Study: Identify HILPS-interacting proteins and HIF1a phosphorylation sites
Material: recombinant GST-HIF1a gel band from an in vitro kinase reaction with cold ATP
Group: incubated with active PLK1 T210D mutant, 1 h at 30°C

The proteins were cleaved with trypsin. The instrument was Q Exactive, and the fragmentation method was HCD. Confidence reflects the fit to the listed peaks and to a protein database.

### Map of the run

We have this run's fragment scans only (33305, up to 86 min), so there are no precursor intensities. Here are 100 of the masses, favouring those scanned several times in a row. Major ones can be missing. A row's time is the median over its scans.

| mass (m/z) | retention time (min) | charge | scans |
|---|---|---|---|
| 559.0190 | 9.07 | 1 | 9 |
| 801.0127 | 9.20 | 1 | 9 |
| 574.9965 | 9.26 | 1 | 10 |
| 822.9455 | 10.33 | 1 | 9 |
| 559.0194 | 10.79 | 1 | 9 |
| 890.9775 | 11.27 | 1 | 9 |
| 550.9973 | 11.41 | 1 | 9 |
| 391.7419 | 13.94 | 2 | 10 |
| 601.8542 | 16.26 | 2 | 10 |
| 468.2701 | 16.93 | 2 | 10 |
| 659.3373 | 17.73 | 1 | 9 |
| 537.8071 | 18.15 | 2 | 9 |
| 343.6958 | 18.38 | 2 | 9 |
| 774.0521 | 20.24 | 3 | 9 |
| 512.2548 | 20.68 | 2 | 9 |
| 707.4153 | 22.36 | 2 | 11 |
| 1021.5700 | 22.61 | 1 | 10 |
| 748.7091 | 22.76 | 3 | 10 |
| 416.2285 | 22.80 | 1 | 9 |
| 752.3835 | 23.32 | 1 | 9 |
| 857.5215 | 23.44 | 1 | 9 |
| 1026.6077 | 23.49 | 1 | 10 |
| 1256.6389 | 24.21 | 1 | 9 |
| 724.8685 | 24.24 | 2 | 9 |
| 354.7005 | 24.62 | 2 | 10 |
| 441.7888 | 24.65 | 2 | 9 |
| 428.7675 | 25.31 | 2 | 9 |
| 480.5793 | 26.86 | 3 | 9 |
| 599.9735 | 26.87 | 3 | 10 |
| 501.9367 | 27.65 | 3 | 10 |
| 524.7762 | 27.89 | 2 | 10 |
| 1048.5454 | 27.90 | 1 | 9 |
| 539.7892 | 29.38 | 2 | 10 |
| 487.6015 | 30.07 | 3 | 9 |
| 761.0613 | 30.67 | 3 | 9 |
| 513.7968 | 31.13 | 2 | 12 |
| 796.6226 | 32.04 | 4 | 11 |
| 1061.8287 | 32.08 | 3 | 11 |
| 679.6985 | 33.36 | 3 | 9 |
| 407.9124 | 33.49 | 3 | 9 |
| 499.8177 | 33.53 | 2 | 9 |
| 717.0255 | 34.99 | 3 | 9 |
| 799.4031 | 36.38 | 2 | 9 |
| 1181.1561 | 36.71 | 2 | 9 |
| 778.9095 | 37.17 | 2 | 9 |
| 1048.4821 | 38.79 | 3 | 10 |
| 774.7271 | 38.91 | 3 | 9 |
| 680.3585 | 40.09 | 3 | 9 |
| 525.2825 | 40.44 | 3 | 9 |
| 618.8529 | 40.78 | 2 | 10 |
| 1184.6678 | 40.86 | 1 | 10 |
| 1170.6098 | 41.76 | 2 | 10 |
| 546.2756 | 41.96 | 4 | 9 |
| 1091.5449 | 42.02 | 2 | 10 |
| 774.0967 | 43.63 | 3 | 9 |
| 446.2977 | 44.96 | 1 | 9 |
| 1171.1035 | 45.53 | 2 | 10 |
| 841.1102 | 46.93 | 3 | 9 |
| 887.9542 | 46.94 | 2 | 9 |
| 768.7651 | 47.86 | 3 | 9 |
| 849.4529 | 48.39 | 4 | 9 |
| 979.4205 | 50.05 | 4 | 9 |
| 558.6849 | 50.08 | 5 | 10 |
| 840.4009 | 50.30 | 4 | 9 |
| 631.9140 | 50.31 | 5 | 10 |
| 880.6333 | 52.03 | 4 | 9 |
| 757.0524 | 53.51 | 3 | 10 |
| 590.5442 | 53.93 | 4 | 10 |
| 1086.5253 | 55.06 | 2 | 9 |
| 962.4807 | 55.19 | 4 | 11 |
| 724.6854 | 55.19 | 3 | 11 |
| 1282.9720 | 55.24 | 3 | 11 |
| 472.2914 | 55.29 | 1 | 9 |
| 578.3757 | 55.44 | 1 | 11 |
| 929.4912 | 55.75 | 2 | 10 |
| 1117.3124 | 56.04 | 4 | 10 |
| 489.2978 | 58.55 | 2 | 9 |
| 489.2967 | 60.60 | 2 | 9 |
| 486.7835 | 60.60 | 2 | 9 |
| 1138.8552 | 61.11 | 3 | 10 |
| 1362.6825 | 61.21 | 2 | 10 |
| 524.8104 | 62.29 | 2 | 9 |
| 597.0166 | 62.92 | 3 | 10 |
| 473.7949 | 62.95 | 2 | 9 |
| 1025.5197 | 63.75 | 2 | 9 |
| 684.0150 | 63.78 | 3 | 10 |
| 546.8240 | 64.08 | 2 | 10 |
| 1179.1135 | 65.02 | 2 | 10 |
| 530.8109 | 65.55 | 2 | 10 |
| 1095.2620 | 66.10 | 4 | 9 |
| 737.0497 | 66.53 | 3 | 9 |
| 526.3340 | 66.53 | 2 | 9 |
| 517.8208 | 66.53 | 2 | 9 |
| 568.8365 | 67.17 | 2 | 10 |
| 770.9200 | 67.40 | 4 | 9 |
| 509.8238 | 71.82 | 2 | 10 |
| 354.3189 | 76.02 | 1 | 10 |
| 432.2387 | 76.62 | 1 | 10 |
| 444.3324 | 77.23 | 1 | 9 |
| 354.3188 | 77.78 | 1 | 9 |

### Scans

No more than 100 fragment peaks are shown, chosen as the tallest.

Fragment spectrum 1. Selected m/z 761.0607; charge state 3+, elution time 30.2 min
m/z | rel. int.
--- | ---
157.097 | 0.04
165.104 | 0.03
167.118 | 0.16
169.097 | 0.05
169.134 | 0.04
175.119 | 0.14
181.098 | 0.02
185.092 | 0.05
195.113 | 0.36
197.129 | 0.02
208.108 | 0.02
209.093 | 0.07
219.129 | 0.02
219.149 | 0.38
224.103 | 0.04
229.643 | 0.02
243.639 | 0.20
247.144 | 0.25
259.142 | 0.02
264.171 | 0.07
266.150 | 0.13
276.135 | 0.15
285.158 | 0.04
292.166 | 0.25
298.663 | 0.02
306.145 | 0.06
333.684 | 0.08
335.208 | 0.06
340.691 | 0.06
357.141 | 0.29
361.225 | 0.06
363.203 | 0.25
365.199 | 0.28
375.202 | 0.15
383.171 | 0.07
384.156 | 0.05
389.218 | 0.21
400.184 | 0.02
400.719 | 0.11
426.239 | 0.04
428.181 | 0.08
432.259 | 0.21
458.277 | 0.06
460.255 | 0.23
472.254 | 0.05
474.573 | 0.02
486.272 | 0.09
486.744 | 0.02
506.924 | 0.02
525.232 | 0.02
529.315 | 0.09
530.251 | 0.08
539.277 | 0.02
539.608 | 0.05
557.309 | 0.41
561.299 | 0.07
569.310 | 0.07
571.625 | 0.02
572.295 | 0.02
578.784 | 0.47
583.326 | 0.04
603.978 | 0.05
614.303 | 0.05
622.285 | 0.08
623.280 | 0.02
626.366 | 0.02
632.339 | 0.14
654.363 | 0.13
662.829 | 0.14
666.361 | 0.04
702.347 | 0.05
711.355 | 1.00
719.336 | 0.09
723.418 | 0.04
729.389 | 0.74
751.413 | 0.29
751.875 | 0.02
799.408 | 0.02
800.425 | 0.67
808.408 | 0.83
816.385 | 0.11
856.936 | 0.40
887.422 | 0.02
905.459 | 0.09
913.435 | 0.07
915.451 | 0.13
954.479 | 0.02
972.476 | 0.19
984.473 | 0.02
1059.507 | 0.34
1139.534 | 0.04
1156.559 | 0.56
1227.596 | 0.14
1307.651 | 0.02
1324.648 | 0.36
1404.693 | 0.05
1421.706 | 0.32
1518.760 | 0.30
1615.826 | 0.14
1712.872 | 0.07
Best candidate: VFQPPPPPPPAPSGDAPAEKER (very high)
Ion assignments: y14++ 711.355, y16++ 808.408, y6 729.389, y7 800.425, y11 1156.559, y11++ 578.784, int. PPPPPA 557.309, y17++ 856.936, a2 219.149, y13 1324.648, int. PP 195.113, y10 1059.507, y14 1421.706, y15 1518.760, int. PSGD 357.141, y6++ 365.199, int. PPP 292.166, b2 247.144, int. PPPA 363.203, int. PPPPA 460.255, int. PPPP 389.218, y3 432.259, y9 972.476, int. PP-CO 167.118, int. FQ 276.135, b3 375.202, y13++ 662.829, y1 175.119, y5 632.339, y12 1227.596, y8 915.451, int. PPA 266.150, y7++ 400.719, int. PPPPP 486.272, y18++ 905.459, y10++ 530.251, int. PSGDA 428.181, y4 561.299, b5 569.310, y17 1712.872, y14-H2O++ 702.347, int. PS 185.092, b4 472.254, int. PA 169.097, y12++ 614.303, int. PPPPPP 583.326, y11-NH3 1139.534, int. PS-CO 157.097, b6 666.361, int. PAPSGD 525.232, y9++ 486.744, y16-H2O++ 799.408

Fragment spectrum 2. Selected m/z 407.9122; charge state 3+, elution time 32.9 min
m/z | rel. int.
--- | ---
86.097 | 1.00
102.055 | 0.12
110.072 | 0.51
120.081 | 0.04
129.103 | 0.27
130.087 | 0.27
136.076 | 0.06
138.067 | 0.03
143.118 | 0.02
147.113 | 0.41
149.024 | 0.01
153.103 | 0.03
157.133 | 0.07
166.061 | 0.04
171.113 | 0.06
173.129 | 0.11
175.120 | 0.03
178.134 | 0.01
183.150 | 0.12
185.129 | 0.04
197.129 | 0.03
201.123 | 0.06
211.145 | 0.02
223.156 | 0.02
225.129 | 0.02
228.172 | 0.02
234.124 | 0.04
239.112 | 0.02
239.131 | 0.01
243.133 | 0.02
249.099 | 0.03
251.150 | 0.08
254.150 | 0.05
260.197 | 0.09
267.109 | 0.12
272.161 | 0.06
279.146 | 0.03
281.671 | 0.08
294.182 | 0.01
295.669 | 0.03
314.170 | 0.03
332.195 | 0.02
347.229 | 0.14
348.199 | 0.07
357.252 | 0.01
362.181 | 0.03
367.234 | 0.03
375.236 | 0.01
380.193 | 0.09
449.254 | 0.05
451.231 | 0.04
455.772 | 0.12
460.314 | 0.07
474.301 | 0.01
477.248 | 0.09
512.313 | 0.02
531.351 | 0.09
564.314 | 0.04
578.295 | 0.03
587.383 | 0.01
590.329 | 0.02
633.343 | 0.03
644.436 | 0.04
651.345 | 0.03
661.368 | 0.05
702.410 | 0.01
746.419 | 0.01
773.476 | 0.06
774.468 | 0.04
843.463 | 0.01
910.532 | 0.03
Best candidate: TPLHEIALSIK (very high)
Ion assignments: L/I immonium 86.097, H immonium 110.072, y1 147.113, y1-H2O 129.103, y1-NH3 130.087, y3 347.229, E immonium 102.055, y8++ 455.772, int. PL-CO 183.150, int. HE 267.109, int. LS-CO 173.129, y2 260.197, int. LHE 380.193, int. PLHE 477.248, y5 531.351, int. LH 251.150, int. IA-CO 157.133, y4 460.314, a2 171.113, int. LS 201.123, y7 773.476, int. ALS 272.161, b4 449.254, int. PLHEIA 661.368, int. ALS-H2O 254.150, y6 644.436, int. HEIA 451.231, int. IA 185.129, int. EIA 314.170, b5 578.295, int. HE-H2O 249.099, int. LHE-H2O 362.181, y8 910.532, int. EI 243.133, y9++ 512.313, int. PLHEI 590.329, b4++ 225.129, int. LH-CO 223.156, int. PL 211.145, b3-H2O 294.182

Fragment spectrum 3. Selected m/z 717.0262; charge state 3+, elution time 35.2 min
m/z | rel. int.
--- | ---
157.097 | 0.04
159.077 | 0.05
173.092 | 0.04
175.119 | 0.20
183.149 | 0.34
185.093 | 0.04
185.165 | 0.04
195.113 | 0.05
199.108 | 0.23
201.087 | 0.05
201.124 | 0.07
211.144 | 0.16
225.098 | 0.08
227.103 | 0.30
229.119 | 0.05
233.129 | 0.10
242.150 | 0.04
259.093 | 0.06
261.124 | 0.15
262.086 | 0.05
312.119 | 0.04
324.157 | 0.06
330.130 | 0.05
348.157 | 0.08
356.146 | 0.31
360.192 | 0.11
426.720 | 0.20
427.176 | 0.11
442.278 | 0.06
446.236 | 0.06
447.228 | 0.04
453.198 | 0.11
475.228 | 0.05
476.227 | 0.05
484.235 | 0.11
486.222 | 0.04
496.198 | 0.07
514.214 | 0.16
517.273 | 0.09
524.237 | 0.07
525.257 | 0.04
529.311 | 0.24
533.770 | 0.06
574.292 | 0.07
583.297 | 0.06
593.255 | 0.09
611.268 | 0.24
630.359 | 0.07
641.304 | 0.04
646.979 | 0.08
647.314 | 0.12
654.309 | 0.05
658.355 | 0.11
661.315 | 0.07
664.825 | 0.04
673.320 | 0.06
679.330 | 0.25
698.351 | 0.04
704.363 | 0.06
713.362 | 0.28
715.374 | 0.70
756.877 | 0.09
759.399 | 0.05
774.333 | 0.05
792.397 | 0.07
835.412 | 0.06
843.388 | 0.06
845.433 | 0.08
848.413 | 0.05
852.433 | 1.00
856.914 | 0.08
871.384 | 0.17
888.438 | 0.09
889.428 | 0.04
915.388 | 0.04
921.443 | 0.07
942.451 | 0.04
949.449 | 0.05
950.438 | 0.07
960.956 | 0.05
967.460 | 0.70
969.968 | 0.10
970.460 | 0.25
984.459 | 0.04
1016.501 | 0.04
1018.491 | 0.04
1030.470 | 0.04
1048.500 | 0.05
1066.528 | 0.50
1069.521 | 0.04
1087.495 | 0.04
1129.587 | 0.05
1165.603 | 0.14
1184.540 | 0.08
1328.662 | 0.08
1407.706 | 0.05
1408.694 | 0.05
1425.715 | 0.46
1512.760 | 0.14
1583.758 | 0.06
Best candidate: LPPEEASPYVVDHGESGPLR (very high)
Ion assignments: y8 852.433, y7 715.374, y9 967.460, y10 1066.528, y13 1425.715, a2 183.149, int. PEE 356.146, int. PE 227.103, y13++ 713.362, y19+++ 679.330, y5 529.311, int. PPEEAS 611.268, int. PE-CO 199.108, y1 175.119, y8++ 426.720, int. PEEAS 514.214, b2 211.144, int. PY 261.124, y11 1165.603, y14 1512.760, y18+++ isotope 647.314, int. PPEE 453.198, y6 658.355, y9++ 484.235, int. PYV 360.192, y18++ 969.968, int. PY-CO 233.129, y14++ 756.877, y12 1328.662, y16++ 856.914, y18+++ 646.979, int. SPY 348.157, y17++ 921.443, int. PPEEA 524.237, y11-H2O++ 574.292, y9-NH3 950.438, y15++ 792.397, int. EE 259.093, y10++ 533.770, int. PPE 324.157, y11++ 583.297, y8-NH3 835.412, y13-H2O++ 704.363, y4 442.278, y13-NH3 1408.694, int. AS 159.077, y9-H2O 949.449, y16-NH3++ 848.413, int. EA 201.087, y13-H2O 1407.706, y18-H2O++ 960.956, int. EEA 330.130, y9-H2O++ 475.228, int. PP 195.113, b9 984.459, y7-NH3 698.351, y10-NH3++ 525.257, int. SP-CO 157.097, int. EEA-H2O 312.119, int. EA-CO 173.092, int. SP 185.093, y19++ 1018.491

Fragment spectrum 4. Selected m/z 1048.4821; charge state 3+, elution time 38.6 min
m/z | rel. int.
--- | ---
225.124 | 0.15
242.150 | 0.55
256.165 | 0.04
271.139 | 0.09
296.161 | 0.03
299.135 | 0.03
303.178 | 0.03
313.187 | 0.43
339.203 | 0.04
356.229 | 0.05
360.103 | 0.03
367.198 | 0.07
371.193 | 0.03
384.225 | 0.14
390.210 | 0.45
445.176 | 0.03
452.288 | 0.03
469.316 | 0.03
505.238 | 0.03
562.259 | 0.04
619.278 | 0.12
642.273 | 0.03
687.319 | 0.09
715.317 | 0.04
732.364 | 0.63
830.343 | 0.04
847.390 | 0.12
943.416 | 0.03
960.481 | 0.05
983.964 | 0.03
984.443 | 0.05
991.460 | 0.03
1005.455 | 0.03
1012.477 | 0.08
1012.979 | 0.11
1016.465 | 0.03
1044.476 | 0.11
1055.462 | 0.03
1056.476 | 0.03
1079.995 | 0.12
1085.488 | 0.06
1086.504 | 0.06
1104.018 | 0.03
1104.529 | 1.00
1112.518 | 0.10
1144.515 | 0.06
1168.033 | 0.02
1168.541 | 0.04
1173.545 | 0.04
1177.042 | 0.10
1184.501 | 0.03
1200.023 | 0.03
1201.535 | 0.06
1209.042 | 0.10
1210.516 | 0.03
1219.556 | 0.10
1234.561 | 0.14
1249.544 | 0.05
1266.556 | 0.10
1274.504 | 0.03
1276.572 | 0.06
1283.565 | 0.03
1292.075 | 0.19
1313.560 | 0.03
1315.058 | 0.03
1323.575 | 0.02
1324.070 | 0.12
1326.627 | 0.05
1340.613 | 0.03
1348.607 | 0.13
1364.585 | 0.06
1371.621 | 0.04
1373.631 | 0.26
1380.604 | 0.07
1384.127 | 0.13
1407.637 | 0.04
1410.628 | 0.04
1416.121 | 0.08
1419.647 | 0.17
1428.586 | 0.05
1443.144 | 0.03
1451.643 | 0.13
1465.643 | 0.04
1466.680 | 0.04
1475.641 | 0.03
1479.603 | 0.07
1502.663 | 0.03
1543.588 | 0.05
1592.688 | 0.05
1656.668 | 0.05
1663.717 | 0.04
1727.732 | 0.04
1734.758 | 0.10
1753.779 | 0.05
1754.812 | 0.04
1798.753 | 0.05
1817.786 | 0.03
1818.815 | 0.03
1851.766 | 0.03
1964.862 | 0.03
Best candidate: LQAALDDEEAGGRPAM[Oxidation]EPGN[Deamidated]GSLDLGGDSAGR (high)
Ion assignments: y12 1104.529, y8 732.364, b2 242.150, y4 390.210, b3 313.187, y15 1373.631, y30-CH4SO++ 1419.647, b2-NH3 225.124, b4 384.225, y28-CH4SO++ 1348.607, y30++ 1451.643, y29-CH4SO++ 1384.127, y9 847.390, y7 619.278, y27++ 1324.070, y23++ 1079.995, y22-CH4SO++ isotope 1012.979, y22++ 1044.476, y26++ 1266.556, y13 1219.556, y25-CH4SO++ 1177.042, y25++ 1209.042, y24-CH4SO++ 1112.518, int. QAA 271.139, y15++ 687.319, y29++ 1416.121, y22-CH4SO++ 1012.477, y28++ 1380.604, b4-NH3 367.198, y13-H2O 1201.535, y14 1276.572, y24++ 1144.515, b17-NH3 1753.779, y10 960.481, a4 356.229, b13 1326.627, int. AAL 256.165, y6 562.259, y27-H2O++ 1315.058, y16 1502.663, b10 1056.476, y5 505.238, b3-NH3 296.161, int. AALD 371.193, y25-H2O++ 1200.023, int. PAM[Oxidation]E 445.176, y19 1817.786, y3 303.178, int. DDE 360.103

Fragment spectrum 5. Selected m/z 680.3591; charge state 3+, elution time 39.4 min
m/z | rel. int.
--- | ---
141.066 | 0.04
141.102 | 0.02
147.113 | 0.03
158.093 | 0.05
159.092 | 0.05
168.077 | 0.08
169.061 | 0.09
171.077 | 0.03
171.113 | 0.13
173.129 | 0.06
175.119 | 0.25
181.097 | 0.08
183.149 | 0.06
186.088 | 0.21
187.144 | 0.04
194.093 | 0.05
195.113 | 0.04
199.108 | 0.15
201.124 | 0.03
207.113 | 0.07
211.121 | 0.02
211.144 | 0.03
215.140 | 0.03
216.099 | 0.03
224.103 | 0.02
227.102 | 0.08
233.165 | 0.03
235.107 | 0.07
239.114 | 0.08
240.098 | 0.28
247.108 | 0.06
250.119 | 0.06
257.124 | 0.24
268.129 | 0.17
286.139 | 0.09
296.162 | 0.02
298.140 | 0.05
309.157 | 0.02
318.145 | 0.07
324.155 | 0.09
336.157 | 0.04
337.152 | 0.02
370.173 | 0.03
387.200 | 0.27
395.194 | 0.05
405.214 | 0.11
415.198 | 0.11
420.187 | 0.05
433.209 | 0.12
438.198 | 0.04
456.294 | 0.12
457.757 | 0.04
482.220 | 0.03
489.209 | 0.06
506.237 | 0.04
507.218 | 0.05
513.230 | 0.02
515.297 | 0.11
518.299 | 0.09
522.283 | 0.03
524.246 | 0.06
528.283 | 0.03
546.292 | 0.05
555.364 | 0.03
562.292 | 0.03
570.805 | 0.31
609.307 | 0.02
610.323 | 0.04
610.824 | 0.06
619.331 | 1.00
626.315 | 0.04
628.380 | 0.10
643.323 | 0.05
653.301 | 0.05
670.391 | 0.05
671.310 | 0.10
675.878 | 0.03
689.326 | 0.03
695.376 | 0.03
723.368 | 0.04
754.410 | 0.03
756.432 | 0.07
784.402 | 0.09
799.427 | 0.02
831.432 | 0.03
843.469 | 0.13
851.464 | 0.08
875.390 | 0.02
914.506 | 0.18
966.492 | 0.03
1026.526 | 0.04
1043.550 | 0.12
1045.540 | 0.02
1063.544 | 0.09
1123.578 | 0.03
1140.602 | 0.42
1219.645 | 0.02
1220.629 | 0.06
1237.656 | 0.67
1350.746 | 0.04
Best candidate: QGAPTSFLPPEASQLKPDR (very high)
Ion assignments: y11++ 619.331, y11 1237.656, y10 1140.602, y10++ 570.805, b3-NH3 240.098, y3 387.200, y1 175.119, b3 257.124, b2 186.088, y8 914.506, int. PTS-H2O 268.129, int. PT 199.108, y7 843.469, int. PT-CO 171.113, y9 1043.550, int. PTSF 433.209, y4 515.297, y5 628.380, b7-H2O 671.310, b8-H2O 784.402, b2-NH3 169.061, int. PPE 324.155, int. PTS 286.139, int. PT-H2O 181.097, int. PE 227.102, b3-H2O 239.114, b2-H2O 168.077, int. SF-CO 207.113, y6 756.432, int. SF 235.107, int. TSF-H2O 318.145, y11-NH3 1220.629, y11-NH3++ 610.824, b6-H2O 524.246, int. LP-CO 183.149, int. PPEA 395.194, a2 158.093, int. PEA 298.140, int. PTSFL 546.292, b5-NH3 438.198, y8++ 457.757, int. PP 195.113, y11-H2O++ 610.323, y12 1350.746, int. PEASQL 626.315, int. TSF 336.157, y9-NH3 1026.526, int. SQ 216.099, y3-NH3 370.173, y10-NH3 1123.578, b7 689.326, y12++ 675.878, int. LP 211.144, y10-NH3++ 562.292, y9++ 522.283, b4-NH3 337.152, y11-H2O 1219.645, int. PEASQ 513.230

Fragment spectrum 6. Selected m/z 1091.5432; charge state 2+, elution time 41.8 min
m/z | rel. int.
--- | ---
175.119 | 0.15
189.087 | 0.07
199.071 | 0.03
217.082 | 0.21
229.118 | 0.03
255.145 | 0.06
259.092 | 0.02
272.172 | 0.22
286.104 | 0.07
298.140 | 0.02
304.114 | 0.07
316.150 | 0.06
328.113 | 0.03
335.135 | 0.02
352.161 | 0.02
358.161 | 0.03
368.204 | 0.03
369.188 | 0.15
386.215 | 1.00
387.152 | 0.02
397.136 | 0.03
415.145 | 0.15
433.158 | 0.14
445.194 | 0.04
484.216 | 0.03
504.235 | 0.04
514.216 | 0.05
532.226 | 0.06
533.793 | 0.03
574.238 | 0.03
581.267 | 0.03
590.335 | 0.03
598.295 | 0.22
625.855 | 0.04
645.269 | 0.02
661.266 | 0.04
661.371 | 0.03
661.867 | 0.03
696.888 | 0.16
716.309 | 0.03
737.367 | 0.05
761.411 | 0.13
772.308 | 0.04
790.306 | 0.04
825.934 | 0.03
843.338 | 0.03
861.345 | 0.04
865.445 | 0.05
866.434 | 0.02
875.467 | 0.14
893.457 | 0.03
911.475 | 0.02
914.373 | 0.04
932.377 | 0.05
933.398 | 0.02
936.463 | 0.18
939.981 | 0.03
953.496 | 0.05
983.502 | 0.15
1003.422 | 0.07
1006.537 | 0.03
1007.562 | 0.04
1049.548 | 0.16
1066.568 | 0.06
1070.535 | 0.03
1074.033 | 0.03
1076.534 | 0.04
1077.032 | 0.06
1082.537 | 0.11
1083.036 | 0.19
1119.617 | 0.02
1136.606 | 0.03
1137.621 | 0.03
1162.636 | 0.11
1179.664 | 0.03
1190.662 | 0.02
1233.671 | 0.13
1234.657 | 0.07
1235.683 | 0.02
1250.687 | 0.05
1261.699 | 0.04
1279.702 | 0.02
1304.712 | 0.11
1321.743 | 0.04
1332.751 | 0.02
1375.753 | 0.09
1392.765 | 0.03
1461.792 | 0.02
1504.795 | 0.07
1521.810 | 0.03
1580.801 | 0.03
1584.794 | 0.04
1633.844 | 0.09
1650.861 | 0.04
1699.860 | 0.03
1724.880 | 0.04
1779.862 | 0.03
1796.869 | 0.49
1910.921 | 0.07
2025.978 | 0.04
Best candidate: SESEVEEAAAIIAQRPDNPR (very high)
Ion assignments: y3 386.215, b17 1796.869, y2 272.172, y5 598.295, b2 217.082, precursor-NH3++ 1083.036, y8-NH3 936.463, y13++ 696.888, y9-NH3 1049.548, y3-NH3 369.188, y1 175.119, b4-H2O 415.145, y18++ 983.502, b4 433.158, y16++ 875.467, y11-NH3 1233.671, y14++ 761.411, y10-NH3 1162.636, precursor-H2O++ 1082.537, y12-NH3 1304.712, y15-NH3 1633.844, y13-NH3 1375.753, b18 1910.921, b3-H2O 286.104, b3 304.114, y14-NH3 1504.795, b10 1003.422, a2 189.087, int. SEV 316.150, y9 1066.568, b5 532.226, y2-NH3 255.145, y11 1250.687, b9 932.377, b5-H2O 514.216, y6-NH3 737.367, y8 953.496, b8 861.345, b15 1584.794, y12 1321.743, b7-H2O 772.308, b6 661.266, b7 790.306, y11++ 625.855, y15 1650.861, int. ESEV 445.194, b9-H2O 914.373, b2-H2O 199.071, y12++ isotope 661.867, y14 1521.810, b8-H2O 843.338, int. EV 229.118, y15++ 825.934, y5-NH3 581.267, y10++ 590.335, y10 1179.664, y13 1392.765, y12++ 661.371, y17++ 939.981, int. EVE 358.161, y3-H2O 368.204, y4-NH3 484.216, b17-NH3 1779.862, int. SEV-H2O 298.140, int. EE 259.092

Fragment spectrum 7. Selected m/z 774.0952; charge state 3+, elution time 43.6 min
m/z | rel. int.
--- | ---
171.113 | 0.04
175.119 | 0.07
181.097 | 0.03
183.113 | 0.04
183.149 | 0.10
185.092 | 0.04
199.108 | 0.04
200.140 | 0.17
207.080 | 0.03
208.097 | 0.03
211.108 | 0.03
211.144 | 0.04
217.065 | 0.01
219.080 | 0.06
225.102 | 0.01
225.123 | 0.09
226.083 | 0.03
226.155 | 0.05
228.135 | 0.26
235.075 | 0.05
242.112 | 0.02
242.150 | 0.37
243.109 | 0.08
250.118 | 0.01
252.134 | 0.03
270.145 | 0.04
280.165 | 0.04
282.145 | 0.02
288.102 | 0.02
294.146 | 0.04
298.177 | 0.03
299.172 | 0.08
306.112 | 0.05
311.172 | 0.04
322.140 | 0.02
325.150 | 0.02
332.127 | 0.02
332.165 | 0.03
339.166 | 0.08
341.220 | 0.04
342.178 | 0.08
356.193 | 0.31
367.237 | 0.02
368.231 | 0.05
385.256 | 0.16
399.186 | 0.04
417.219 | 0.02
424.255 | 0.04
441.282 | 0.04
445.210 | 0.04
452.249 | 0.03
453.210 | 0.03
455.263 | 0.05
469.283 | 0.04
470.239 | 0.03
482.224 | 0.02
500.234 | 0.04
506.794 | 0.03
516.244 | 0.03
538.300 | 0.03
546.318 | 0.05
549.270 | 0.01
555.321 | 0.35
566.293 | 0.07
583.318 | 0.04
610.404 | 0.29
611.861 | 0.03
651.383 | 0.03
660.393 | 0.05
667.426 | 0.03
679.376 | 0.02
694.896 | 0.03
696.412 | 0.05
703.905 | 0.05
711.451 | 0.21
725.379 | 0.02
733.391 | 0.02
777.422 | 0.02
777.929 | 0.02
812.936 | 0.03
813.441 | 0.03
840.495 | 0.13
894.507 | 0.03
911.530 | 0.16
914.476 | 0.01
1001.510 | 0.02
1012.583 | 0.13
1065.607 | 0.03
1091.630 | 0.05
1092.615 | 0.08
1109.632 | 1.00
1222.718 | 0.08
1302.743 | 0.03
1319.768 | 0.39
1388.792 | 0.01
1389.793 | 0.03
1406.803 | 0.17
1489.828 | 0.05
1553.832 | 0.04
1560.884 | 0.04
Best candidate: LQNINLAM[Oxidation]SPLPTAETPKPLR (very high)
Ion assignments: y10 1109.632, y12 1319.768, b2 242.150, y10++ 555.321, b3 356.193, y5 610.404, int. NI 228.135, y6 711.451, y13 1406.803, int. NI-CO 200.140, y3 385.256, y8 911.530, y9 1012.583, y7 840.495, int. PL-CO 183.149, b2-NH3 225.123, y11 1222.718, int. NLA 299.172, b3-NH3 339.166, int. NIN 342.178, int. QN 243.109, y10-NH3 1092.615, b5-NH3 566.293, y1 175.119, int. AM[Oxidation] 219.080, int. M[Oxidation]S 235.075, int. AM[Oxidation]S 306.112, y13++ 703.905, y10-H2O 1091.630, y12++ 660.393, y3-NH3 368.231, int. NINL 455.263, int. PK 226.155, y10-H2O++ 546.318, y15-CH4SO 1560.884, int. SP 185.092, int. PL 211.144, b5 583.318, int. PT 199.108, int. PT-CO 171.113, int. PTAET 500.234, int. PTAE 399.186, int. SPL-H2O 280.165, int. TPKP 424.255, int. PTA 270.145, int. M[Oxidation]SPL 445.210, int. INL 341.220, y14 1553.832, y9++ 506.794, int. SPL 298.177, y15++ isotope 813.441, y11++ 611.861, int. PT-H2O 181.097, y8-NH3 894.507, int. PTA-H2O 252.134, y13-H2O++ 694.896, b4-NH3 452.249, int. QNIN 470.239, y15++ 812.936, int. LAM[Oxidation] 332.165, int. M[Oxidation]S-CO 207.080, y12-NH3 1302.743, y12-H2O++ 651.383, b6-NH3 679.376, int. AM[Oxidation]S-H2O 288.102, b9 1001.510, y14++ isotope 777.929, int. M[Oxidation]SP 332.127, y14++ 777.422, int. M[Oxidation]S-H2O 217.065, y13-H2O 1388.792, b8 914.476

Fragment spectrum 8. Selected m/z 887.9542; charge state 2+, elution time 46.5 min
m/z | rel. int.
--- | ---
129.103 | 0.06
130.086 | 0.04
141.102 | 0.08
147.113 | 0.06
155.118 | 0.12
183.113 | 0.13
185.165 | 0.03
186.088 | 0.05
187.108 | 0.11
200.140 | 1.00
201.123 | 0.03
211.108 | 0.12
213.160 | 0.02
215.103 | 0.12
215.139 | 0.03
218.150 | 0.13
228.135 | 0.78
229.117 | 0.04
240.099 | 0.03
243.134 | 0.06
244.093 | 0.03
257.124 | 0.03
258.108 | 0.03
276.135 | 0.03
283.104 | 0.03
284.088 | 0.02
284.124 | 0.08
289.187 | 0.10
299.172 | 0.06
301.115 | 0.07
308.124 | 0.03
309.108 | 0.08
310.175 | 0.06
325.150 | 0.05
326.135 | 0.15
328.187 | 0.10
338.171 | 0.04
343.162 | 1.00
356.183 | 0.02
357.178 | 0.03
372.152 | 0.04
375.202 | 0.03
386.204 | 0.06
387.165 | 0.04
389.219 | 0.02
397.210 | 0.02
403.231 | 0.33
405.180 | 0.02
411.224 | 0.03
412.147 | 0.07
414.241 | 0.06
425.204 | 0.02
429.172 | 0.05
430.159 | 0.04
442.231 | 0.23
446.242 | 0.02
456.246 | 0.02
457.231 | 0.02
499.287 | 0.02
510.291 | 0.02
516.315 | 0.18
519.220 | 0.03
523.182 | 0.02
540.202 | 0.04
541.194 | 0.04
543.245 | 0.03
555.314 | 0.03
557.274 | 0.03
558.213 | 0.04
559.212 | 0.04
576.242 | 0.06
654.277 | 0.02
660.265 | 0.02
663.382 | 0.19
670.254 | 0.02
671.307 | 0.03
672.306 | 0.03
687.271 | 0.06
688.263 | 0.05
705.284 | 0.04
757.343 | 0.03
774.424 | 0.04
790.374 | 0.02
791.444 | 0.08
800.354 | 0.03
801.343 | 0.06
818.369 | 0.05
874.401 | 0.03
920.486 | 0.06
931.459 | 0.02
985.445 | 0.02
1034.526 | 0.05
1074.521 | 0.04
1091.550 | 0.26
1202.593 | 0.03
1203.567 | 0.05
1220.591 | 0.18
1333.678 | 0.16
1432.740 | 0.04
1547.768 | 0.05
Best candidate: NIDVLEGNEQFINAAK (very high)
Ion assignments: b3 343.162, a2 200.140, b2 228.135, y4 403.231, y10 1091.550, b4 442.231, y6 663.382, y11 1220.591, y5 516.315, y12 1333.678, b3-NH3 326.135, y2 218.150, int. DV 215.103, b2-NH3 211.108, int. DV-CO 187.108, int. IDV 328.187, y3 289.187, y7 791.444, int. EGN 301.115, y4-NH3 386.204, y1 147.113, int. LE 243.134, int. INA 299.172, y1-H2O 129.103, y8 920.486, y14 1547.768, b3-H2O 325.150, int. GNEQ 429.172, int. NA 186.088, y11-NH3 1203.567, y9 1034.526, int. ID 229.117, y10-NH3 1074.521, int. EGNE 430.159, int. NEQ 372.152, int. EQF-H2O 387.165, y1-NH3 130.086, y13 1432.740, int. FIN 375.202, int. EQ 258.108, int. EGN-H2O 283.104, int. NE 244.093, int. EQ-H2O 240.099, int. QF 276.135, y11-H2O 1202.593, int. LE-CO 215.139, b5 555.314, int. VL-CO 185.165, int. NEQF 519.220, int. NAA 257.124, y2-NH3 201.123, int. EQF 405.180, int. DVLE 457.231, int. FINA 446.242, b4-NH3 425.204, int. VL 213.160, int. QFI 389.219, y5-NH3 499.287

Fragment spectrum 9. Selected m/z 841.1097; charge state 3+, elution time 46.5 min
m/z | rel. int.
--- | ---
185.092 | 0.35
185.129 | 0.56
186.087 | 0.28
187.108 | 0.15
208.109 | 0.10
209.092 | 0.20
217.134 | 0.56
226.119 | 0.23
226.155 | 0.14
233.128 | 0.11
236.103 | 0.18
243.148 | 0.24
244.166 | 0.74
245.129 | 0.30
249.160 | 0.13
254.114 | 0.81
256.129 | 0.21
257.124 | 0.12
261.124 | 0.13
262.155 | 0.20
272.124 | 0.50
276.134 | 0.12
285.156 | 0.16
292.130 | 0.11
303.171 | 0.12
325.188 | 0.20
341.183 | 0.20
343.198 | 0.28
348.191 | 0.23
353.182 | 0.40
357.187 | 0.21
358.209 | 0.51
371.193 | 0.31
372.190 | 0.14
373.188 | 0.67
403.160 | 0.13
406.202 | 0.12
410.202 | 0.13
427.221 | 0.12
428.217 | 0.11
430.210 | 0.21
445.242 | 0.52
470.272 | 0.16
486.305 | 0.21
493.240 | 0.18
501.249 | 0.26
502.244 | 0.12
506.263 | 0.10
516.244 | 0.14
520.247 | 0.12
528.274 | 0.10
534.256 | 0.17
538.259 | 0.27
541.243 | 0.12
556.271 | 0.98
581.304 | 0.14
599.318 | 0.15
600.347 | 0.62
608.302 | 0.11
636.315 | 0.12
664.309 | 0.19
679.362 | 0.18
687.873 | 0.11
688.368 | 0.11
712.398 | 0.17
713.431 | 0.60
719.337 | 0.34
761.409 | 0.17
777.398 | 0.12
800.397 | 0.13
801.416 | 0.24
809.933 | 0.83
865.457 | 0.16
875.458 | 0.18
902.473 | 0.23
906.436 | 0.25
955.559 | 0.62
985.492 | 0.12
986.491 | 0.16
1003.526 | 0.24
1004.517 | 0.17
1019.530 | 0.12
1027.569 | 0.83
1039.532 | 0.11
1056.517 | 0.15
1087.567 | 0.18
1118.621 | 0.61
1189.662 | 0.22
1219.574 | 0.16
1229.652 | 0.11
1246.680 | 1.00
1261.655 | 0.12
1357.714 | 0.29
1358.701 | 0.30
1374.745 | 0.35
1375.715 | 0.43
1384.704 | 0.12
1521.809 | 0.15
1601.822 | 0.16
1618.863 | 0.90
Best candidate: ALYPSSVGQPFQGAYLEINKNPK (very high)
Ion assignments: y11 1246.680, int. PSSVGQ 556.271, y14 1618.863, y14++ 809.933, int. PSS-H2O 254.114, y2 244.166, int. QPF 373.188, y5 600.347, y8 955.559, y9 1118.621, y6 713.431, b2 185.129, b4 445.242, y3 358.209, int. PSS 272.124, y12 1374.745, int. PSSV 371.193, y12-NH3 1357.714, int. QPFQ 501.249, y14-NH3++ 801.416, y16++ 902.473, b3 348.191, y10 1189.662, y4 486.305, int. NKN 357.187, int. GQPF 430.210, y3-NH3 341.183, int. PFQGAY 664.309, y20++ 1087.567, y12-NH3++ 679.362, y13++ 761.409, y15-NH3++ 865.457, y14-NH3 1601.822, int. VGQ 285.156, int. INKN 470.272, y13 1521.809, y2-H2O 226.155, int. SVGQ 372.190, int. QGA 257.124, y12++ isotope 688.368, int. GAY 292.130, y12++ 687.873, int. PSSVG 428.217, y11-NH3 1229.652

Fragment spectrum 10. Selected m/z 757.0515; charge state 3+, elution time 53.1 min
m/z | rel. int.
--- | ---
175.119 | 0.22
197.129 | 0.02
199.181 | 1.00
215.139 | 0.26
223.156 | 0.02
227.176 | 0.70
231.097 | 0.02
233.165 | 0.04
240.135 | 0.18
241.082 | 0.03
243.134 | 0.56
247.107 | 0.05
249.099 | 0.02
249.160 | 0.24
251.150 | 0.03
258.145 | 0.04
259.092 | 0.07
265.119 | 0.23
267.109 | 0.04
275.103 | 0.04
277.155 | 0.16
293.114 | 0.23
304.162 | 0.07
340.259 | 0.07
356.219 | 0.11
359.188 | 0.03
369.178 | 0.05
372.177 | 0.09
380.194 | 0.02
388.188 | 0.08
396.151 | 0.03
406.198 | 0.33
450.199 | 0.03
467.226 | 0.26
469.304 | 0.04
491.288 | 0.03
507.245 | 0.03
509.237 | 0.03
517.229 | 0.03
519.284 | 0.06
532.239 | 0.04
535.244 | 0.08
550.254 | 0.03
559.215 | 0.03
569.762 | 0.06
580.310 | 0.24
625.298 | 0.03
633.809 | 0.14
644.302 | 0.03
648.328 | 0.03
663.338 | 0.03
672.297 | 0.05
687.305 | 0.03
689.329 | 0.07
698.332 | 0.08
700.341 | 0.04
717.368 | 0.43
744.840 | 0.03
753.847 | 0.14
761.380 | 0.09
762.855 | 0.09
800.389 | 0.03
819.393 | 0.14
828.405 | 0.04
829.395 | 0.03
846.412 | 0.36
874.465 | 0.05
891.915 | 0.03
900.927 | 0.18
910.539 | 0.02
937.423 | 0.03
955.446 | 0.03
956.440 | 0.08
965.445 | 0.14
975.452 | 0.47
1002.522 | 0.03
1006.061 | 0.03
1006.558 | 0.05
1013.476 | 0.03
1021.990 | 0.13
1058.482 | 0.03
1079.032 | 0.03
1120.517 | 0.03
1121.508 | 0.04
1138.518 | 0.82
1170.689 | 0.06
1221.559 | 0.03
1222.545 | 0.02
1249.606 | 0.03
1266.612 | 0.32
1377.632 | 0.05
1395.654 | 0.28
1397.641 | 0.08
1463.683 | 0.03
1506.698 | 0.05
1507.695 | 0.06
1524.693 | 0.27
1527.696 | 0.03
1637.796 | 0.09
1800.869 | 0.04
Best candidate: LLLEYLEEKYEEHLYER (very high)
Ion assignments: a2 199.181, y8 1138.518, b2 227.176, int. LE 243.134, y7 975.452, y5 717.368, y6 846.412, int. LEY 406.198, y9 1266.612, y10 1395.654, y11 1524.693, int. LE-CO 215.139, y3 467.226, int. YL-CO 249.160, y4 580.310, int. EY 293.114, int. EY-CO 265.119, y1 175.119, int. EK-H2O 240.135, y13++ 900.927, int. YL 277.155, y11-H2O++ 753.847, y9++ 633.809, y14++ 965.445, y12++ 819.393, y15++ 1021.990, int. LLE 356.219, int. LEE 372.177, y12 1637.796, y11++ 762.855, y10++ 698.332, int. EYLE 535.244, int. LEY-H2O 388.188, y14-H2O++ 956.440, y10-H2O++ 689.329, int. EE 259.092, y2 304.162, b3 340.259, int. LLEY 519.284, y11-H2O isotope 1507.695, y8++ 569.762, y11-H2O 1506.698, int. EY-H2O 275.103, y5-NH3 700.341, y6-H2O 828.405, b4 469.304, int. EK 258.145, int. EH 267.109, int. HL 251.150, y5++ 359.188, int. YEEH 559.215, int. EE-H2O 241.082, y3-NH3 450.199, int. EEHL 509.237, y9-NH3++ 625.298, int. EEKY 550.254, y13-H2O++ 891.915, y15-NH3++ 1013.476, int. EEH 396.151, y8-H2O 1120.517, int. EHL 380.194, int. HL-CO 223.156, int. EE-CO 231.097, int. EH-H2O 249.099

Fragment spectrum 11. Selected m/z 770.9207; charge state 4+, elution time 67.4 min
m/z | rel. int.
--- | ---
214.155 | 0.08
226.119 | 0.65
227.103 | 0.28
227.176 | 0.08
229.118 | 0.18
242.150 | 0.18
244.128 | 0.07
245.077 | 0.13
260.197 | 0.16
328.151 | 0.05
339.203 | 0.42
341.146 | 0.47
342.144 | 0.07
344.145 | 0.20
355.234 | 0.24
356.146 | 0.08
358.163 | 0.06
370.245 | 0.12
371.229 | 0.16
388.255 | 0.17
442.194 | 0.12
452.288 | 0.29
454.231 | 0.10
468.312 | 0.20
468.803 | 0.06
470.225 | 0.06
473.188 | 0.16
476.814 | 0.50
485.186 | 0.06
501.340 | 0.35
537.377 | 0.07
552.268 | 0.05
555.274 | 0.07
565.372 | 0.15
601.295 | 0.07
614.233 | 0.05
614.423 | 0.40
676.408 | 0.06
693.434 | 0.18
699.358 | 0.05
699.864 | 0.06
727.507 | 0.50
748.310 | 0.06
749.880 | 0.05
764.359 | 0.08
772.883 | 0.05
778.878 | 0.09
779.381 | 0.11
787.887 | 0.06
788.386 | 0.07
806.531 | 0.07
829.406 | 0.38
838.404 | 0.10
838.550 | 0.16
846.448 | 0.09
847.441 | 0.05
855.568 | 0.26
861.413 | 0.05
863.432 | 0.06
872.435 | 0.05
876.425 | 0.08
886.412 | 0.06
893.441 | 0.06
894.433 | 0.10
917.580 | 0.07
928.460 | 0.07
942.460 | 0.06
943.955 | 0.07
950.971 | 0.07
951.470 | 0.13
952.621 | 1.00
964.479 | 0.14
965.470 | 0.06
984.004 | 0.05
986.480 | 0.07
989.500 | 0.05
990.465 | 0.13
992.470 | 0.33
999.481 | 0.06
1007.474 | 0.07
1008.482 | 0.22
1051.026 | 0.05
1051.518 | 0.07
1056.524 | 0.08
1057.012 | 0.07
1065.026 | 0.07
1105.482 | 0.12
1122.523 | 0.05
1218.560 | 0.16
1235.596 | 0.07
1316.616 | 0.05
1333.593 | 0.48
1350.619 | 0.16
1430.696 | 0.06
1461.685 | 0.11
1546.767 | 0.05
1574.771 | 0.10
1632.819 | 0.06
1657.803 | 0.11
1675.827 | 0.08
Best candidate: DLDELSRYPEDKITPENLPQILLQLK (very high)
Ion assignments: y8 952.621, int. PQ 226.119, y8++ 476.814, y6 727.507, b11 1333.593, int. PEN 341.146, int. LPQ 339.203, y5 614.423, b7 829.406, y4 501.340, b8 992.470, int. LPQI 452.288, int. PE 227.103, y7 855.568, int. QIL 355.234, b17++ 1008.482, b3 344.145, int. QI 242.150, b2 229.118, int. PQILLQ 693.434, y3 388.255, b4 473.188, y2 260.197, b10 1218.560, y3-NH3 371.229, int. PQILL 565.372, a8 964.479, int. DE 245.077, int. TPEN 442.194, y3-H2O 370.245, b14-H2O 1657.803, b12 1461.685, b13-NH3++ 779.381, b13 1574.771, int. PENL 454.231, b13-H2O++ 778.878, b14 1675.827, int. IL 227.176, int. QI-CO 214.155, int. DK 244.128, b18++ 1065.026, b13++ isotope 788.386, b16-H2O++ 942.460, int. PEDK 470.225, b17-H2O++ 999.481, b13++ 787.887, int. LDE 358.163, int. TPE 328.151, a13 1546.767

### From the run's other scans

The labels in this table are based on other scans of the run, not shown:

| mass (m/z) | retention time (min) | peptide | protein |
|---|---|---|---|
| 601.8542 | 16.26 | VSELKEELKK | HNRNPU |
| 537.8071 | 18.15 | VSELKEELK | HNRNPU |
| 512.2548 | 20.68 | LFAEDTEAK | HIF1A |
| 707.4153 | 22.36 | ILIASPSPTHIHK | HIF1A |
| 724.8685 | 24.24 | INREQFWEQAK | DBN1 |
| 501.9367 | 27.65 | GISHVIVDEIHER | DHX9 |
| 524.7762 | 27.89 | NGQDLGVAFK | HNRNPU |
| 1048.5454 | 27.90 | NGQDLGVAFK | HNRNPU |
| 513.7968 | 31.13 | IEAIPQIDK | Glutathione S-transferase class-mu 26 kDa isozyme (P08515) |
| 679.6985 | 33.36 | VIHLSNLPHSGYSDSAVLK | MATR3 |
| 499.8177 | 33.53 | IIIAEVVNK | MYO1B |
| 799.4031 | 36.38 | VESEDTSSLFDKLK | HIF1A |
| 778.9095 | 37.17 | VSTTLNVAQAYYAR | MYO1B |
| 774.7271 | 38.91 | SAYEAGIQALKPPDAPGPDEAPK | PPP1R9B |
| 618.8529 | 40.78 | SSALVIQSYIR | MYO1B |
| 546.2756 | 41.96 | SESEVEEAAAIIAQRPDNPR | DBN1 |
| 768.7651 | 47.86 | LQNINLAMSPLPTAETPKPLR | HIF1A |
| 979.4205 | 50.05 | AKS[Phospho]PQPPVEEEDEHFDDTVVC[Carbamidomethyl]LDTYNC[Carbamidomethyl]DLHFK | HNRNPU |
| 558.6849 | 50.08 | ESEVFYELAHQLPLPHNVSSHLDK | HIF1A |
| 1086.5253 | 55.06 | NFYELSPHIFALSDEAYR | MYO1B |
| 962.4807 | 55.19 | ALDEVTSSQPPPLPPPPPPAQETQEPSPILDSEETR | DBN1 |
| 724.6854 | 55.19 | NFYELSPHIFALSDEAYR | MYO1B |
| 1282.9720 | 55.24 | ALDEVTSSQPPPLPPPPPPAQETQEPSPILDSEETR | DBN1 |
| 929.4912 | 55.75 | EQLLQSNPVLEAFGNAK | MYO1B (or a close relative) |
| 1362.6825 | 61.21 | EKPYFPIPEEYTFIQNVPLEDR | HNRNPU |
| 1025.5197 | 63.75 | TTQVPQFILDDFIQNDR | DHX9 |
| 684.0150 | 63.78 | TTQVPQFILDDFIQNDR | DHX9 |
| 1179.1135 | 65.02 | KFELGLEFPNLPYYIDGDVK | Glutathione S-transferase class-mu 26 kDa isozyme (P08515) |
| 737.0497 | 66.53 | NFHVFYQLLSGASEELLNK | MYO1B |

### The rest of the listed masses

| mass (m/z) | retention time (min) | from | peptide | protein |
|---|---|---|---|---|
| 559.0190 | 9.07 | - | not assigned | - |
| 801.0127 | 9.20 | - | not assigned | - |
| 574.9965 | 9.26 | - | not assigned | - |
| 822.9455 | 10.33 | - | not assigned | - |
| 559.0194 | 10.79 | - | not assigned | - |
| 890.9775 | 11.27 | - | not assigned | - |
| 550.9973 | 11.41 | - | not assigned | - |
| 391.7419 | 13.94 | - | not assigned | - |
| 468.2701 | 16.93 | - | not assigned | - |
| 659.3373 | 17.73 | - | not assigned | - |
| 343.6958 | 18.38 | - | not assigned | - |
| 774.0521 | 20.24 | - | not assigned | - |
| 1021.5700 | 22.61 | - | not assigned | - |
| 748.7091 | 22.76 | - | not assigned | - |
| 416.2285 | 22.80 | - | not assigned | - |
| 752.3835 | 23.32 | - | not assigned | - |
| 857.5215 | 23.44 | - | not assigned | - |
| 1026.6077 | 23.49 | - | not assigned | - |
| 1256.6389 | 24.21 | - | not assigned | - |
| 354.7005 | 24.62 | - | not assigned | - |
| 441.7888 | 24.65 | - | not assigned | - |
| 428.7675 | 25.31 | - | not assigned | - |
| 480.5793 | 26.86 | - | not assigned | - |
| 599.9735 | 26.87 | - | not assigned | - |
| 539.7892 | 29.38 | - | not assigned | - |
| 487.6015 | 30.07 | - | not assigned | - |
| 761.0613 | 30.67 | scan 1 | VFQPPPPPPPAPSGDAPAEKER | PPP1R9B |
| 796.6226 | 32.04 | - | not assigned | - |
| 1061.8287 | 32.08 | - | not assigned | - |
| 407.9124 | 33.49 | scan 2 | TPLHEIALSIK | DHX9 |
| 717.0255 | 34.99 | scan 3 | LPPEEASPYVVDHGESGPLR | SEC24C |
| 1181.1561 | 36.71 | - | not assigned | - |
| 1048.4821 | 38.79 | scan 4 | LQAALDDEEAGGRPAM[Oxidation]EPGN[Deamidated]GSLDLGGDSAGR | HNRNPU |
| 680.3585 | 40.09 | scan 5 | QGAPTSFLPPEASQLKPDR | HNRNPUL1 |
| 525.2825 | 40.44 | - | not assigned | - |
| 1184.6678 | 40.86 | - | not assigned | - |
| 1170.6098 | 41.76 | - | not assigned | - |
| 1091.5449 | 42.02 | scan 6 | SESEVEEAAAIIAQRPDNPR | DBN1 |
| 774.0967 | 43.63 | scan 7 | LQNINLAM[Oxidation]SPLPTAETPKPLR | HIF1A |
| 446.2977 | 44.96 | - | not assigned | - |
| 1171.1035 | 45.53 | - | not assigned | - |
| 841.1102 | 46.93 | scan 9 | ALYPSSVGQPFQGAYLEINKNPK | MYO1B |
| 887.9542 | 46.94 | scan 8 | NIDVLEGNEQFINAAK | Trypsin (P00761) of Sus scrofa, a contaminant |
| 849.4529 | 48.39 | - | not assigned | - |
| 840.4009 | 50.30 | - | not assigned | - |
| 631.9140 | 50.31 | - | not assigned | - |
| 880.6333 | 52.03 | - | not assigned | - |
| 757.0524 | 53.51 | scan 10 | LLLEYLEEKYEEHLYER | Glutathione S-transferase class-mu 26 kDa isozyme (P08515) |
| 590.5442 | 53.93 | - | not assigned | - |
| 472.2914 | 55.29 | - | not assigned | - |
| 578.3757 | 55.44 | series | likely a PEG-type polymer or detergent, one of a series 44.026 Da apart in neutral mass | - |
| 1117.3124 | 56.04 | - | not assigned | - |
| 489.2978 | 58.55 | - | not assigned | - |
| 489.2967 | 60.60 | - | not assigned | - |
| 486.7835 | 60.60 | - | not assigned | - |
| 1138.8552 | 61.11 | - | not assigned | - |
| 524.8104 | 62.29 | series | likely a PEG-type polymer or detergent, one of a series 44.026 Da apart in neutral mass | - |
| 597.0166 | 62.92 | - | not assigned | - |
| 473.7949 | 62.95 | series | likely a PEG-type polymer or detergent, one of a series 44.026 Da apart in neutral mass | - |
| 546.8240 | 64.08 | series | likely a PEG-type polymer or detergent, one of a series 44.026 Da apart in neutral mass | - |
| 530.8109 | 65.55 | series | likely a PEG-type polymer or detergent, one of a series 44.026 Da apart in neutral mass | - |
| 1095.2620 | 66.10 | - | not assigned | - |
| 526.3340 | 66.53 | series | likely a PEG-type polymer or detergent, one of a series 44.026 Da apart in neutral mass | - |
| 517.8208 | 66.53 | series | likely a PEG-type polymer or detergent, one of a series 44.026 Da apart in neutral mass | - |
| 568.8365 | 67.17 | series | likely a PEG-type polymer or detergent, one of a series 44.026 Da apart in neutral mass | - |
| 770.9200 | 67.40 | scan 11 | DLDELSRYPEDKITPENLPQILLQLK | MATR3 |
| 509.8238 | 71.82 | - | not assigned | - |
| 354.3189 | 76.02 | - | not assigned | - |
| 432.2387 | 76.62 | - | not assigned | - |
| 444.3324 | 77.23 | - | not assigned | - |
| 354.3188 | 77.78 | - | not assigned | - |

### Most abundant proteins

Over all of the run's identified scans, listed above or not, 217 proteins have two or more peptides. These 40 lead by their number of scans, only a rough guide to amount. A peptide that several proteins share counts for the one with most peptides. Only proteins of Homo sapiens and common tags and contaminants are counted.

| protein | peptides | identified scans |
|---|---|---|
| Heterogeneous nuclear ribonucleoprotein U (HNRNPU, Q00839) | 87 | 1916 |
| Hypoxia-inducible factor 1-alpha (HIF1A, Q16665) | 54 | 1394 |
| Drebrin (DBN1, Q16643) | 59 | 847 |
| Spectrin alpha chain, non-erythrocytic 1 (SPTAN1, Q13813) | 164 | 625 |
| Trypsin (P00761, Sus scrofa), a common contaminant | 15 | 547 |
| ATP-dependent RNA helicase A (DHX9, Q08211) | 64 | 544 |
| Glutathione S-transferase class-mu 26 kDa isozyme (P08515, Schistosoma japonicum) | 26 | 537 |
| Unconventional myosin-Ib (MYO1B, O43795) | 81 | 535 |
| Matrin-3 (MATR3, P43243) | 52 | 366 |
| Spectrin beta chain, non-erythrocytic 1 (SPTBN1, Q01082) | 126 | 364 |
| Myosin-10 (MYH10, P35580) | 110 | 335 |
| Myosin-9 (MYH9, P35579) | 94 | 335 |
| Unconventional myosin-VI (MYO6, Q9UM54) | 68 | 265 |
| Heterogeneous nuclear ribonucleoprotein U-like protein 2 (HNRNPUL2, Q1KMD3) | 53 | 262 |
| Heterogeneous nuclear ribonucleoprotein U-like protein 1 (HNRNPUL1, Q9BUJ2) | 45 | 233 |
| Filamin-A (FLNA, P21333) | 79 | 204 |
| Neurabin-2 (PPP1R9B, Q96SB3) | 37 | 191 |
| Myosin phosphatase Rho-interacting protein (MPRIP, Q6WCQ1) | 60 | 177 |
| ATP-dependent RNA helicase DHX30 (DHX30, Q7L2E3) | 58 | 140 |
| DNA-directed RNA polymerase II subunit RPB2 (POLR2B, P30876) | 45 | 135 |
| Protein phosphatase 1 regulatory subunit 12A (PPP1R12A, O14974) | 41 | 116 |
| Splicing factor 3A subunit 1 (SF3A1, Q15459) | 32 | 115 |
| Protein transport protein Sec24C (SEC24C, P53992) | 28 | 115 |
| Poly [ADP-ribose] polymerase 1 (PARP1, P09874) | 38 | 100 |
| Zinc finger RNA-binding protein (ZFR, Q96KR1) | 32 | 99 |
| Constitutive coactivator of PPAR-gamma-like protein 1 (FAM120A, Q9NZB2) | 34 | 98 |
| Filamin-B (FLNB, O75369) | 50 | 97 |
| Splicing factor 3B subunit 1 (SF3B1, O75533) | 38 | 97 |
| Unconventional myosin-Ie (MYO1E, Q12965) | 34 | 95 |
| Splicing factor 3B subunit 2 (SF3B2, Q13435) | 31 | 95 |
| 116 kDa U5 small nuclear ribonucleoprotein component (EFTUD2, Q15029) | 35 | 93 |
| Splicing factor 3B subunit 3 (SF3B3, Q15393) | 29 | 74 |
| Angiomotin (AMOT, Q4VCS5) | 31 | 73 |
| Spectrin beta chain, non-erythrocytic 2 (SPTBN2, O15020) | 38 | 68 |
| Regulator of nonsense transcripts 1 (UPF1, Q92900) | 30 | 66 |
| Leucine-rich PPR motif-containing protein, mitochondrial (LRPPRC, P42704) | 36 | 65 |
| Keratin, type II cytoskeletal 1 (KRT1, P04264), a common contaminant | 27 | 64 |
| Ankycorbin (RAI14, Q9P0K7) | 35 | 62 |
| Ubiquitin-ribosomal protein eL40 fusion protein (UBA52, P62987) (or a close relative) | 5 | 62 |
| Cytospin-A (SPECC1L, Q69YQ0) | 23 | 57 |